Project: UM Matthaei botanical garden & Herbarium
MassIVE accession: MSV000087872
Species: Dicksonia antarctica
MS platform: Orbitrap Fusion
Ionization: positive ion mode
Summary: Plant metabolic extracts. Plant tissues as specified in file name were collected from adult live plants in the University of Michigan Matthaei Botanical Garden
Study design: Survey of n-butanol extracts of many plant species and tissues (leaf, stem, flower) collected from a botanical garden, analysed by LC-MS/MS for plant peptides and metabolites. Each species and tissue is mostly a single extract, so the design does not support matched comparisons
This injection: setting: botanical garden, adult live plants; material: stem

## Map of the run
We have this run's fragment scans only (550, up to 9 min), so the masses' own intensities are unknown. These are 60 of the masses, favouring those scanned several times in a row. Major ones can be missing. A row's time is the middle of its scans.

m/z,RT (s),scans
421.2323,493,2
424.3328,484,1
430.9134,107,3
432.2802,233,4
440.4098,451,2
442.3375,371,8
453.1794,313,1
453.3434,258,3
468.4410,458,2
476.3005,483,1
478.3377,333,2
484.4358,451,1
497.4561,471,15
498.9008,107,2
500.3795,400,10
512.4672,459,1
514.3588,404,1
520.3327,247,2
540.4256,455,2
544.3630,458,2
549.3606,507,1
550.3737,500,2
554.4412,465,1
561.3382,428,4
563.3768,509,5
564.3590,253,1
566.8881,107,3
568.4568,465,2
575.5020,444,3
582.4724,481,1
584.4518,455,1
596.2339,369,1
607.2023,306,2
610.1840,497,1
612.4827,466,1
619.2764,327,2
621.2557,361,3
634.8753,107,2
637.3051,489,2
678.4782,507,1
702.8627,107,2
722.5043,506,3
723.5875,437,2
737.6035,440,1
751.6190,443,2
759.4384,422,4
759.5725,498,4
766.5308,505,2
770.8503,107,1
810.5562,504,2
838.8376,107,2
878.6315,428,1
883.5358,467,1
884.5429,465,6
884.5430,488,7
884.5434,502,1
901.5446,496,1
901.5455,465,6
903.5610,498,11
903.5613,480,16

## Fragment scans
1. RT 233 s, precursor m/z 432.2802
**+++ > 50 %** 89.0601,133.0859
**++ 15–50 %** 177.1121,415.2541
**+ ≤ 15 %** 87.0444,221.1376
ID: [M+NH4]+ of C18H38O10, probably Nonaethylene glycol, OCCOCCOCCOCCOCCOCCOCCOCCOCCO. Confidence 0.88. Likely class: Organooxygen compounds.
Structure candidates for C18H38O10 [M+NH4]+, most likely first:
  0.88 Nonaethylene glycol, OCCOCCOCCOCCOCCOCCOCCOCCOCCO
  0.12 other
Annotated peaks:
  415.2541 C18H39O10+ loss of NH3
  221.1376 C10H21O5+ (*CCOCCOCCOCCOCCO)
  177.1121 C8H17O4+ (*CCOCCOCCOCCO)
  133.0859 C6H13O3+ (*CCOCCOCCO)
  89.0601 C4H9O2+ (*CCOCCO)
  87.0444 C4H7O2+

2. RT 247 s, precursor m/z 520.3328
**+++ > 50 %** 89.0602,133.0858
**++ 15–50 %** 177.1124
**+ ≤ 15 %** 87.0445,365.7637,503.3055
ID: Level 2: undecaethylene glycol | C22H46O12 | [M+NH4]+ | OCCOCCOCCOCCOCCOCCOCCOCCOCCOCCOCCO. Compound class: Organic oxygen compounds / Organooxygen compounds.
Annotated peaks:
  503.3055 C22H47O12+ loss of NH3
  177.1124 C8H17O4+ (*CCOCCOCCOCCO)
  133.0858 C6H13O3+ (*CCOCCOCCO)
  89.0602 C4H9O2+ (*CCOCCO)
  87.0445 C4H7O2+

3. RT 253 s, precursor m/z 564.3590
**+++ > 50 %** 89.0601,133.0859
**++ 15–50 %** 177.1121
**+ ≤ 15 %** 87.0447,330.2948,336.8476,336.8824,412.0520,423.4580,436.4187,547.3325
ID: Best structure, with high confidence: dodecaethylene glycol, OCCOCCOCCOCCOCCOCCOCCOCCOCCOCCOCCOCCO (C24H50O13, [M+NH4]+). Confidence 0.95. Likely class: Organooxygen compounds.
Structure candidates for C24H50O13 [M+NH4]+, most likely first:
  0.95 dodecaethylene glycol, OCCOCCOCCOCCOCCOCCOCCOCCOCCOCCOCCOCCO
  0.05 other
Annotated peaks:
  547.3325 C24H51O13+ loss of NH3
  177.1121 C8H17O4+ (*CCOCCOCCOCCO)
  133.0859 C6H13O3+ (*CCOCCOCCO)
  89.0601 C4H9O2+ (*CCOCCO)
  87.0447 C4H7O2+

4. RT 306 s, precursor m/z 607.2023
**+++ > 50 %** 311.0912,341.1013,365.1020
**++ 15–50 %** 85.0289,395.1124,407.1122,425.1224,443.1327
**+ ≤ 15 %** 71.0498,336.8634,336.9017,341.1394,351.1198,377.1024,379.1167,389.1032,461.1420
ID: Putatively embinin (C29H34O14, [M+H]+): COc1ccc(-c2cc(=O)c3c(O)c(C4OC(CO)C(O)C(O)C4OC4OC(C)C(O)C(O)C4O)c(OC)cc3o2)cc1 Stereochemistry is not determined. (Phenylpropanoids and polyketides / Flavonoids).
Annotated peaks:
  443.1327 C23H23O9+ loss of C6H12O5
  425.1224 C23H21O8+ loss of C6H14O6
  395.1124 C22H19O7+
  379.1167 C22H19O6+
  365.1020 C21H17O6+
  341.1013 C19H17O6+
  311.0912 C18H15O5+
  85.0289 C4H5O2+
  71.0498 C4H7O+

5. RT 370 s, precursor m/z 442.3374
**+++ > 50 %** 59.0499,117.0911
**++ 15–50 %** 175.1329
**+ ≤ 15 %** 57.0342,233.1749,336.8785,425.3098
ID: [M+NH4]+ of C21H44O8, probably PPG (7), CC(O)COC(C)COC(C)COC(C)COC(C)COC(C)COC(C)CO. Confidence 0.86. Likely class: Organooxygen compounds.
Structure candidates for C21H44O8 [M+NH4]+, most likely first:
  0.86 PPG (7), CC(O)COC(C)COC(C)COC(C)COC(C)COC(C)COC(C)CO
  0.03 CC(O)COCC(C)OCC(C)OCC(C)OCC(C)OCC(C)OCC(C)O
  0.11 other
Annotated peaks:
  425.3098 C21H45O8+ loss of NH3
  233.1749 C12H25O4+
  175.1329 C9H19O3+
  117.0911 C6H13O2+
  59.0499 C3H7O+
  57.0342 C3H5O+

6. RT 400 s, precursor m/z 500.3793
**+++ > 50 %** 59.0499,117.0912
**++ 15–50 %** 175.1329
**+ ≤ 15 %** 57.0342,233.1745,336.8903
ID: [M+NH4]+ of C24H50O9, probably PPG (8), CC(O)COC(C)COC(C)COC(C)COC(C)COC(C)COC(C)COC(C)CO. Confidence 0.72. Likely class: Organooxygen compounds.
Structure candidates for C24H50O9 [M+NH4]+, most likely first:
  0.72 PPG (8), CC(O)COC(C)COC(C)COC(C)COC(C)COC(C)COC(C)COC(C)CO
  0.06 CC(O)COC(C)COC(C)COC(C)COCC(C)OCC(C)OCC(C)OCC(C)O
  0.22 other
Annotated peaks:
  233.1745 C12H25O4+
  175.1329 C9H19O3+
  117.0912 C6H13O2+
  59.0499 C3H7O+
  57.0342 C3H5O+

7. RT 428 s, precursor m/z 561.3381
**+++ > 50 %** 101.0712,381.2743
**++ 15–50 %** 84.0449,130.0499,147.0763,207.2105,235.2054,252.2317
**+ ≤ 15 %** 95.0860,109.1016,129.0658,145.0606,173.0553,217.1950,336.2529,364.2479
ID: C27H49N2O10+; most likely C27H48N2O10 as [M+H]+. No structure assigned. Confidence 0.79.
Annotated peaks:
  381.2743 C21H37N2O4+ loss of C6H12O6
  364.2479 C21H34NO4+ loss of C6H15NO6
  336.2529 C20H34NO3+
  252.2317 C16H30NO+
  235.2054 C16H27O+
  217.1950 C16H25+
  207.2105 C15H27+
  173.0553 C6H9N2O4+
  147.0763 C5H11N2O3+
  145.0606 C5H9N2O3+
  130.0499 C5H8NO3+
  129.0658 C5H9N2O2+
  109.1016 C8H13+
  101.0712 C4H9N2O+
  95.0860 C7H11+
  84.0449 C4H6NO+

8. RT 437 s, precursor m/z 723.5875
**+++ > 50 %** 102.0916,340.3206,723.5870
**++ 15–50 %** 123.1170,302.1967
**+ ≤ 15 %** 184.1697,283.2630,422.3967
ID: C42H79N2O7+; most likely C42H78N2O7 as [M+H]+. No structure assigned. Confidence 0.76.
Structure candidates for C42H78N2O7 [M+H]+, most likely first:
  0.19 CCCCCCCCCCCCCCCC(=O)OCCN1C(C)(C)CC(OC(=O)CCC(=O)OC2CC(C)(C)N(CCO)C(C)(C)C2)CC1(C)C (in silico)
  0.81 other
Annotated peaks:
  723.5870 precursor
  340.3206 C21H42NO2+
  302.1967 C15H28NO5+
  283.2630 C18H35O2+
  184.1697 C11H22NO+
  123.1170 C9H15+
  102.0916 C5H12NO+

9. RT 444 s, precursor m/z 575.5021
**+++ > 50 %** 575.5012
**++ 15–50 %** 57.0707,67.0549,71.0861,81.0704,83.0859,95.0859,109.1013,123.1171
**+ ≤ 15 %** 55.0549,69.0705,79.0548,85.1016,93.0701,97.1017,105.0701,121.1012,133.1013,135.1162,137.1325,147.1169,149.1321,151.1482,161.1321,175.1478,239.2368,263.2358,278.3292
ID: C37H67O4+; most likely C37H68O5 as [M+H-H2O]+. No structure assigned. Confidence 0.95. Likely class: Glycerolipids.
Annotated peaks:
  575.5012 precursor
  263.2358 C18H31O+
  239.2368 C16H31O+
  175.1478 C13H19+
  161.1321 C12H17+
  151.1482 C11H19+
  149.1321 C11H17+
  147.1169 C11H15+
  137.1325 C10H17+
  135.1162 C10H15+
  133.1013 C10H13+
  123.1171 C9H15+
  121.1012 C9H13+
  109.1013 C8H13+
  105.0701 C8H9+
  97.1017 C7H13+
  95.0859 C7H11+
  93.0701 C7H9+
  85.1016 C6H13+
  83.0859 C6H11+
  81.0704 C6H9+
  79.0548 C6H7+
  71.0861 C5H11+
  69.0705 C5H9+
  67.0549 C5H7+
  57.0707 C4H9+
  55.0549 C4H7+

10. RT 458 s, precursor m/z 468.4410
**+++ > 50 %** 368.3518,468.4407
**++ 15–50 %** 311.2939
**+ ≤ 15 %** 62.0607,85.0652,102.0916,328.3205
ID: [M+H]+ of C29H57NO3; probably CCCCCCCCCCCCCCCCCC(=O)OCCN1C(C)(C)CC(O)CC1(C)C or a near isomer. Confidence 0.71. Likely class: Fatty Acyls.
Annotated peaks:
  468.4407 precursor
  368.3518 C23H46NO2+ loss of C6H12O
  328.3205 C20H42NO2+ loss of C9H16O
  311.2939 C20H39O2+ loss of C9H19NO
  102.0916 C5H12NO+
  85.0652 C5H9O+
  62.0607 C2H8NO+

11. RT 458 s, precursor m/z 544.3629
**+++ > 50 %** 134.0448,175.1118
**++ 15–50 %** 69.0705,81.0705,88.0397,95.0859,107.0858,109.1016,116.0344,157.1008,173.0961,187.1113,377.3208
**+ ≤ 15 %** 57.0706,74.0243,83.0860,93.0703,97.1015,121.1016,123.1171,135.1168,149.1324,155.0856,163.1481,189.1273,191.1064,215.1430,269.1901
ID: C32H50NO6+; most likely C32H49NO6 as [M+H]+. No structure assigned. Confidence 0.91.
Annotated peaks:
  377.3208 C28H41+ loss of C4H9NO6
  269.1901 C19H25O+
  215.1430 C15H19O+
  191.1064 C12H15O2+
  189.1273 C13H17O+
  187.1113 C13H15O+
  175.1118 C12H15O+
  173.0961 C12H13O+
  163.1481 C12H19+
  157.1008 C12H13+
  155.0856 C12H11+
  149.1324 C11H17+
  135.1168 C10H15+
  134.0448 C4H8NO4+
  123.1171 C9H15+
  121.1016 C9H13+
  116.0344 C4H6NO3+
  109.1016 C8H13+
  107.0858 C8H11+
  97.1015 C7H13+
  95.0859 C7H11+
  93.0703 C7H9+
  88.0397 C3H6NO2+
  83.0860 C6H11+
  81.0705 C6H9+
  74.0243 C2H4NO2+
  69.0705 C5H9+
  57.0706 C4H9+

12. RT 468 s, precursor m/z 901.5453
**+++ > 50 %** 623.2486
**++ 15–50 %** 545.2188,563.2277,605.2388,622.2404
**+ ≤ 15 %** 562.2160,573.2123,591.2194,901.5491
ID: [M+H]+ of C55H72N4O7; a weak lead is C=CC1=C(C)C2=NC1=CC1=NC(=C(CC)C1=CO)C=c1[nH]c3c(c1C)C(=O)C(O)(C(=O)OC)C=3C1=NC(=C2)C(C)C1CCC(=O)OCC=C(C)CCCC(C)CCCC(C)CCCC(C)C or something close to it. Confidence 0.50.
Annotated peaks:
  901.5491 precursor
  623.2486 C35H35N4O7+
  622.2404 C35H34N4O7+•
  605.2388 C35H33N4O6+
  573.2123 C34H29N4O5+
  563.2277 C33H31N4O5+
  545.2188 C33H29N4O4+

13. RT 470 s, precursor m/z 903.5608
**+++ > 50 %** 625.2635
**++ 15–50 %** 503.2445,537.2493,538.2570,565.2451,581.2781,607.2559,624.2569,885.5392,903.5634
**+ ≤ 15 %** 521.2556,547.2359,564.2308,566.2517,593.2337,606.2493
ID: [M+H]+ of C55H74N4O7; a weak lead is C=Cc1c(C)c2cc3nc(c4c5nc(cc6[nH]c(cc1[nH]2)c(C)c6CC)C(C)=C5C(=O)OC4(O)C(=O)OC)C(CCC(=O)OCC=C(C)CCCC(C)CCCC(C)CCCC(C)C)C3C or something close to it. Confidence 0.63. Likely class: Tetrapyrroles and derivatives.
Annotated peaks:
  903.5634 precursor
  625.2635 C35H37N4O7+
  624.2569 C35H36N4O7+•
  607.2559 C35H35N4O6+
  606.2493 C37H36NO7+
  581.2781 C34H37N4O5+
  566.2517 C35H36NO6+
  565.2451 C33H33N4O5+
  547.2359 C33H31N4O4+
  537.2493 C32H33N4O4+

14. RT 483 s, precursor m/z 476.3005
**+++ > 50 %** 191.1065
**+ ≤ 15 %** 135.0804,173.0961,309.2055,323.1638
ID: [M+NH4]+ of C27H38O6, probably CCCCOCCOCC(O)COc1ccc(C(C)(C)c2ccc(OCC3CO3)cc2)cc1. Confidence 0.78. Likely class: Benzene and substituted derivatives.
Structure candidates for C27H38O6 [M+NH4]+, most likely first:
  0.78 CCCCOCCOCC(O)COc1ccc(C(C)(C)c2ccc(OCC3CO3)cc2)cc1
  0.22 other
Annotated peaks:
  309.2055 C18H29O4+ (*C(C)(C)c1ccc(OCC(O)COCCOCCCC)cc1)
  191.1065 C12H15O2+ (*C(C)(C)c1ccc(OCC2CO2)cc1)
  173.0961 C12H13O+
  135.0804 C9H11O+

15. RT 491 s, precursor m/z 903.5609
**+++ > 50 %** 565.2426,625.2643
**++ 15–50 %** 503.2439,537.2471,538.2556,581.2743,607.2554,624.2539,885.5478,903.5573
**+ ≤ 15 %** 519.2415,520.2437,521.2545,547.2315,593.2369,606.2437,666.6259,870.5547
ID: [M+H]+ of C55H74N4O7; a weak lead is C=Cc1c(C)c2cc3nc(c4c5nc(cc6[nH]c(cc1[nH]2)c(C)c6CC)C(C)=C5C(=O)OC4(O)C(=O)OC)C(CCC(=O)OCC=C(C)CCCC(C)CCCC(C)CCCC(C)C)C3C or something close to it. Confidence 0.62. Likely class: Tetrapyrroles and derivatives.
Annotated peaks:
  903.5573 precursor
  625.2643 C35H37N4O7+
  607.2554 C35H35N4O6+
  593.2369 C34H33N4O6+
  581.2743 C34H37N4O5+
  565.2426 C33H33N4O5+
  538.2556 C29H36N3O7+
  537.2471 C29H35N3O7+•
  520.2437 C29H34N3O6+
  519.2415 C32H31N4O3+

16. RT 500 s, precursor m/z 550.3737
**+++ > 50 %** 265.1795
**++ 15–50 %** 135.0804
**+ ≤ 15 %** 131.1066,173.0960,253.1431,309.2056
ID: [M+NH4]+ of C31H48O7; best candidate, uncertain: CCCCOCCOCC(O)COc1ccc(C(C)(C)c2ccc(OCC(O)COCCCC)cc2)cc1. Confidence 0.65. Likely class: Benzene and substituted derivatives.
Structure candidates for C31H48O7 [M+NH4]+, most likely first:
  0.65 CCCCOCCOCC(O)COc1ccc(C(C)(C)c2ccc(OCC(O)COCCCC)cc2)cc1
  0.03 CC(C)COCCOCC(O)COc1ccc(C(C)(C)c2ccc(OCC(O)COCC(C)C)cc2)cc1 (in silico)
  0.32 other
Annotated peaks:
  309.2056 C18H29O4+
  265.1795 C16H25O3+
  253.1431 C14H21O4+
  173.0960 C12H13O+
  135.0804 C9H11O+
  131.1066 C7H15O2+

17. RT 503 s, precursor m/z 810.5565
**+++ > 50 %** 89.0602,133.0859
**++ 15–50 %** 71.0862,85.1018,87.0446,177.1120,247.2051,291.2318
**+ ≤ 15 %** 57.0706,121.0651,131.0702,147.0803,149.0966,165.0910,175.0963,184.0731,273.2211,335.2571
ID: [M+NH4]+ of C41H76O14; a weak lead is CCCCCCCCCc1ccc(OCCOCCOCCOCCOCCOCCOCCOCCOCCOCCOCCOCCOCCO)cc1 or something close to it. Confidence 0.52.
Structure candidates for C41H76O14 [M+NH4]+, most likely first:
  0.23 CCCCCCCCCc1ccc(OCCOCCOCCOCCOCCOCCOCCOCCOCCOCCOCCOCCOCCO)cc1
  0.05 CCCCCCC(C)(C)c1ccc(OCCOCCOCCOCCOCCOCCOCCOCCOCCOCCOCCOCCOCCO)cc1
  0.05 CCC(C)CCC(CC)c1ccc(OCCOCCOCCOCCOCCOCCOCCOCCOCCOCCOCCOCCOCCO)cc1
  0.03 CCCCCC(C)(CC)c1ccc(OCCOCCOCCOCCOCCOCCOCCOCCOCCOCCOCCOCCOCCO)cc1
  0.64 other
Annotated peaks:
  335.2571 C21H35O3+
  291.2318 C19H31O2+
  273.2211 C19H29O+
  247.2051 C17H27O+
  177.1120 C8H17O4+
  175.0963 C8H15O4+
  165.0910 C10H13O2+
  149.0966 C10H13O+
  147.0803 C10H11O+
  133.0859 C6H13O3+
  131.0702 C6H11O3+
  121.0651 C8H9O+
  89.0602 C4H9O2+
  87.0446 C4H7O2+
  85.1018 C6H13+
  71.0862 C5H11+
  57.0706 C4H9+

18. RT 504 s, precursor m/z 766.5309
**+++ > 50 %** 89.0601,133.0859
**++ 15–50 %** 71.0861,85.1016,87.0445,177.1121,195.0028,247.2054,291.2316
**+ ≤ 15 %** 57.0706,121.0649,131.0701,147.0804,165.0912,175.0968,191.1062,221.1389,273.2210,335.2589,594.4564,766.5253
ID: [M+NH4]+ of C39H72O13; a weak lead is CCCCCCCCCc1ccc(OCCOCCOCCOCCOCCOCCOCCOCCOCCOCCOCCOCCO)cc1 or something close to it. Confidence 0.52.
Structure candidates for C39H72O13 [M+NH4]+, most likely first:
  0.33 CCCCCCCCCc1ccc(OCCOCCOCCOCCOCCOCCOCCOCCOCCOCCOCCOCCO)cc1
  0.04 CCCCCCC(C)(C)c1ccc(OCCOCCOCCOCCOCCOCCOCCOCCOCCOCCOCCOCCO)cc1
  0.63 other
Annotated peaks:
  766.5253 precursor
  594.4564 C31H64NO9+ loss of C8H12O4
  335.2589 C21H35O3+
  291.2316 C19H31O2+
  273.2210 C19H29O+
  247.2054 C17H27O+
  221.1389 C10H21O5+
  191.1062 C12H15O2+
  177.1121 C8H17O4+
  175.0968 C8H15O4+
  165.0912 C10H13O2+
  147.0804 C10H11O+
  133.0859 C6H13O3+
  131.0701 C6H11O3+
  121.0649 C8H9O+
  89.0601 C4H9O2+
  87.0445 C4H7O2+
  85.1016 C6H13+
  71.0861 C5H11+
  57.0706 C4H9+

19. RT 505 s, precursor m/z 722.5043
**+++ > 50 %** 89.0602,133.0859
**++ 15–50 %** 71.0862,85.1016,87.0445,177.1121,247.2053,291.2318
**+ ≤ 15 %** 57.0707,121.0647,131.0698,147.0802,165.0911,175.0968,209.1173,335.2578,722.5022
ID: [M+NH4]+ of C37H68O12; a weak lead is CCCCCCCCCc1ccc(OCCOCCOCCOCCOCCOCCOCCOCCOCCOCCOCCO)cc1 or something close to it. Confidence 0.53. Likely class: Phenol ethers.
Structure candidates for C37H68O12 [M+NH4]+, most likely first:
  0.37 CCCCCCCCCc1ccc(OCCOCCOCCOCCOCCOCCOCCOCCOCCOCCOCCO)cc1
  0.11 CCCCCCC(C)(C)c1ccc(OCCOCCOCCOCCOCCOCCOCCOCCOCCOCCOCCO)cc1
  0.06 CCC(C)CCC(CC)c1ccc(OCCOCCOCCOCCOCCOCCOCCOCCOCCOCCOCCO)cc1
  0.46 other
Annotated peaks:
  722.5022 precursor
  335.2578 C21H35O3+
  291.2318 C19H31O2+
  247.2053 C17H27O+
  209.1173 C12H17O3+
  177.1121 C8H17O4+
  175.0968 C8H15O4+
  165.0911 C10H13O2+
  147.0802 C10H11O+
  133.0859 C6H13O3+
  131.0698 C6H11O3+
  121.0647 C8H9O+
  89.0602 C4H9O2+
  87.0445 C4H7O2+
  85.1016 C6H13+
  71.0862 C5H11+
  57.0707 C4H9+

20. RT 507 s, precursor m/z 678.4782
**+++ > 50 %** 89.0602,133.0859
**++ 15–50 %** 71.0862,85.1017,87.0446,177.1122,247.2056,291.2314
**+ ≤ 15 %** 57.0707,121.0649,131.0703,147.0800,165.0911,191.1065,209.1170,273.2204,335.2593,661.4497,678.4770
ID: [M+NH4]+ of C35H64O11; a weak lead is CCCCCCCCCc1ccc(OCCOCCOCCOCCOCCOCCOCCOCCOCCOCCO)cc1 or something close to it. Confidence 0.52. Likely class: Phenol ethers.
Structure candidates for C35H64O11 [M+NH4]+, most likely first:
  0.18 CCCCCCCCCc1ccc(OCCOCCOCCOCCOCCOCCOCCOCCOCCOCCO)cc1
  0.14 CCCCCCC(C)(C)c1ccc(OCCOCCOCCOCCOCCOCCOCCOCCOCCOCCO)cc1
  0.06 CC(C)CC(C)CC(C)c1ccc(OCCOCCOCCOCCOCCOCCOCCOCCOCCOCCO)cc1
  0.62 other
Annotated peaks:
  678.4770 precursor
  661.4497 C35H65O11+ loss of NH3
  335.2593 C21H35O3+
  291.2314 C19H31O2+
  273.2204 C19H29O+
  247.2056 C17H27O+
  209.1170 C12H17O3+
  191.1065 C12H15O2+
  177.1122 C8H17O4+
  165.0911 C10H13O2+
  147.0800 C10H11O+
  133.0859 C6H13O3+
  131.0703 C6H11O3+
  121.0649 C8H9O+
  89.0602 C4H9O2+
  87.0446 C4H7O2+
  85.1017 C6H13+
  71.0862 C5H11+
  57.0707 C4H9+

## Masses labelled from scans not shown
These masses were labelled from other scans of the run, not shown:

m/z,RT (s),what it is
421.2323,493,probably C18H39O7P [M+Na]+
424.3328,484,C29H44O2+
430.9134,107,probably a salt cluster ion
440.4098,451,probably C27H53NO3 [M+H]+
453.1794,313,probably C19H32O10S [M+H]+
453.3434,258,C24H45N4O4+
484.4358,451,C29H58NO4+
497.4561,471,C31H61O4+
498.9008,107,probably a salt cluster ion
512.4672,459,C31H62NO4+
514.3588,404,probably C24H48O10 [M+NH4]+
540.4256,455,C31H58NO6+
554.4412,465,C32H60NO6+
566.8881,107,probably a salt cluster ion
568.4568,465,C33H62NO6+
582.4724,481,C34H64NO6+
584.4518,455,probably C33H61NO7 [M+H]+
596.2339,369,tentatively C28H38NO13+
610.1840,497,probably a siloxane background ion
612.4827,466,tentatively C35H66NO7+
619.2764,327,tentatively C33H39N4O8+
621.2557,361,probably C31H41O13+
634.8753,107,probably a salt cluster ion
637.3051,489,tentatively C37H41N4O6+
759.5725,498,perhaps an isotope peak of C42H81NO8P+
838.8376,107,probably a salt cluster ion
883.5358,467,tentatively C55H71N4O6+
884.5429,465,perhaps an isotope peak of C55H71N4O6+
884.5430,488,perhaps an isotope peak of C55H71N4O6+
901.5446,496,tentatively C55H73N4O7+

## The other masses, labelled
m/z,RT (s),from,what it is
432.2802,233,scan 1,"likely Nonaethylene glycol, C18H38O10 [M+NH4]+, usually a lab contaminant"
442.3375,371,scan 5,"likely PPG (7), C21H44O8 [M+NH4]+, usually a lab contaminant"
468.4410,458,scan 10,"likely CCCCCCCCCCCCCCCCCC(=O)OCCN1C(C)(C)CC(O)CC1(C)C or an isomer, C29H57NO3 [M+H]+, usually a lab contaminant"
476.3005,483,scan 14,"likely CCCCOCCOCC(O)COc1ccc(C(C)(C)c2ccc(OCC3CO3)cc2)cc1, C27H38O6 [M+NH4]+, usually a lab contaminant"
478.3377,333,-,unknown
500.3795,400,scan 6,"likely PPG (8), C24H50O9 [M+NH4]+, usually a lab contaminant"
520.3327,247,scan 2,"putatively undecaethylene glycol, C22H46O12 [M+NH4]+, usually a lab contaminant"
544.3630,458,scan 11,probably C32H49NO6 [M+H]+
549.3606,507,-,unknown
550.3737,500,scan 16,"tentatively CCCCOCCOCC(O)COc1ccc(C(C)(C)c2ccc(OCC(O)COCCCC)cc2)cc1, C31H48O7 [M+NH4]+, usually a lab contaminant"
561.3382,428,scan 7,probably C27H48N2O10 [M+H]+
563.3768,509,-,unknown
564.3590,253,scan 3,"dodecaethylene glycol, C24H50O13 [M+NH4]+, usually a lab contaminant"
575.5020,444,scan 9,probably C37H68O5 [M+H-H2O]+
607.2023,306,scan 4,"putatively embinin or an isomer, C29H34O14 [M+H]+"
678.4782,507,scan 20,"tentatively CCCCCCCCCc1ccc(OCCOCCOCCOCCOCCOCCOCCOCCOCCOCCO)cc1 or an isomer, C35H64O11 [M+NH4]+, usually a lab contaminant"
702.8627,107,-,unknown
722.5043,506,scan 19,"tentatively CCCCCCCCCc1ccc(OCCOCCOCCOCCOCCOCCOCCOCCOCCOCCOCCO)cc1 or an isomer, C37H68O12 [M+NH4]+, usually a lab contaminant"
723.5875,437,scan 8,probably C42H78N2O7 [M+H]+
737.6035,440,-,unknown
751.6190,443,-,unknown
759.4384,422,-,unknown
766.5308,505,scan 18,"tentatively CCCCCCCCCc1ccc(OCCOCCOCCOCCOCCOCCOCCOCCOCCOCCOCCOCCO)cc1 or an isomer, C39H72O13 [M+NH4]+, usually a lab contaminant"
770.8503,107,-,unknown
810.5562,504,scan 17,"tentatively CCCCCCCCCc1ccc(OCCOCCOCCOCCOCCOCCOCCOCCOCCOCCOCCOCCOCCO)cc1 or an isomer, C41H76O14 [M+NH4]+, usually a lab contaminant"
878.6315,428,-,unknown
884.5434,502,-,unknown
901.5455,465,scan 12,"tentatively C=CC1=C(C)C2=NC1=CC1=NC(=C(CC)C1=CO)C=c1[nH]c3c(c1C)C(=O)C(O)(C(=O)OC)C=3C1=NC(=C2)C(C)C1CCC(=O)OCC=C(C)CCCC(C)CCCC(C)CCCC(C)C or an isomer, C55H72N4O7 [M+H]+"
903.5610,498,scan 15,"tentatively C=Cc1c(C)c2cc3nc(c4c5nc(cc6[nH]c(cc1[nH]2)c(C)c6CC)C(C)=C5C(=O)OC4(O)C(=O)OC)C(CCC(=O)OCC=C(C)CCCC(C)CCCC(C)CCCC(C)C)C3C or an isomer, C55H74N4O7 [M+H]+"
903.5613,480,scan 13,"tentatively C=Cc1c(C)c2cc3nc(c4c5nc(cc6[nH]c(cc1[nH]2)c(C)c6CC)C(C)=C5C(=O)OC4(O)C(=O)OC)C(CCC(=O)OCC=C(C)CCCC(C)CCCC(C)CCCC(C)C)C3C or an isomer, C55H74N4O7 [M+H]+"

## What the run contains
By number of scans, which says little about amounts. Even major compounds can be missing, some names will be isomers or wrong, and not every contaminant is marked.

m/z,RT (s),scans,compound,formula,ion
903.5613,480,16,tentatively C=Cc1c(C)c2cc3nc(c4c5nc(cc6[nH]c(cc1[nH]2)c(C)c6CC)C(C)=C5C(=O)OC4(O)C(=O)OC)C(CCC(=O)OCC=C(C)CCCC(C)CCCC(C)CCCC(C)C)C3C or an isomer,C55H74N4O7,[M+H]+
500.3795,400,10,"likely PPG (8), usually a lab contaminant",C24H50O9,[M+NH4]+
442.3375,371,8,"likely PPG (7), usually a lab contaminant",C21H44O8,[M+NH4]+
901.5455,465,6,tentatively C=CC1=C(C)C2=NC1=CC1=NC(=C(CC)C1=CO)C=c1[nH]c3c(c1C)C(=O)C(O)(C(=O)OC)C=3C1=NC(=C2)C(C)C1CCC(=O)OCC=C(C)CCCC(C)CCCC(C)CCCC(C)C or an isomer,C55H72N4O7,[M+H]+
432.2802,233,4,"likely Nonaethylene glycol, usually a lab contaminant",C18H38O10,[M+NH4]+
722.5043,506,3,"tentatively CCCCCCCCCc1ccc(OCCOCCOCCOCCOCCOCCOCCOCCOCCOCCOCCO)cc1 or an isomer, usually a lab contaminant",C37H68O12,[M+NH4]+
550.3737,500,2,"tentatively CCCCOCCOCC(O)COc1ccc(C(C)(C)c2ccc(OCC(O)COCCCC)cc2)cc1, usually a lab contaminant",C31H48O7,[M+NH4]+
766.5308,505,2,"tentatively CCCCCCCCCc1ccc(OCCOCCOCCOCCOCCOCCOCCOCCOCCOCCOCCOCCO)cc1 or an isomer, usually a lab contaminant",C39H72O13,[M+NH4]+
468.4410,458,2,"likely CCCCCCCCCCCCCCCCCC(=O)OCCN1C(C)(C)CC(O)CC1(C)C or an isomer, usually a lab contaminant",C29H57NO3,[M+H]+
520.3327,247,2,"putatively undecaethylene glycol, usually a lab contaminant",C22H46O12,[M+NH4]+
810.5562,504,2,"tentatively CCCCCCCCCc1ccc(OCCOCCOCCOCCOCCOCCOCCOCCOCCOCCOCCOCCOCCO)cc1 or an isomer, usually a lab contaminant",C41H76O14,[M+NH4]+
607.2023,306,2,putatively embinin or an isomer,C29H34O14,[M+H]+
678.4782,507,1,"tentatively CCCCCCCCCc1ccc(OCCOCCOCCOCCOCCOCCOCCOCCOCCOCCO)cc1 or an isomer, usually a lab contaminant",C35H64O11,[M+NH4]+
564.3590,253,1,"dodecaethylene glycol, usually a lab contaminant",C24H50O13,[M+NH4]+
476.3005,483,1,"likely CCCCOCCOCC(O)COc1ccc(C(C)(C)c2ccc(OCC3CO3)cc2)cc1, usually a lab contaminant",C27H38O6,[M+NH4]+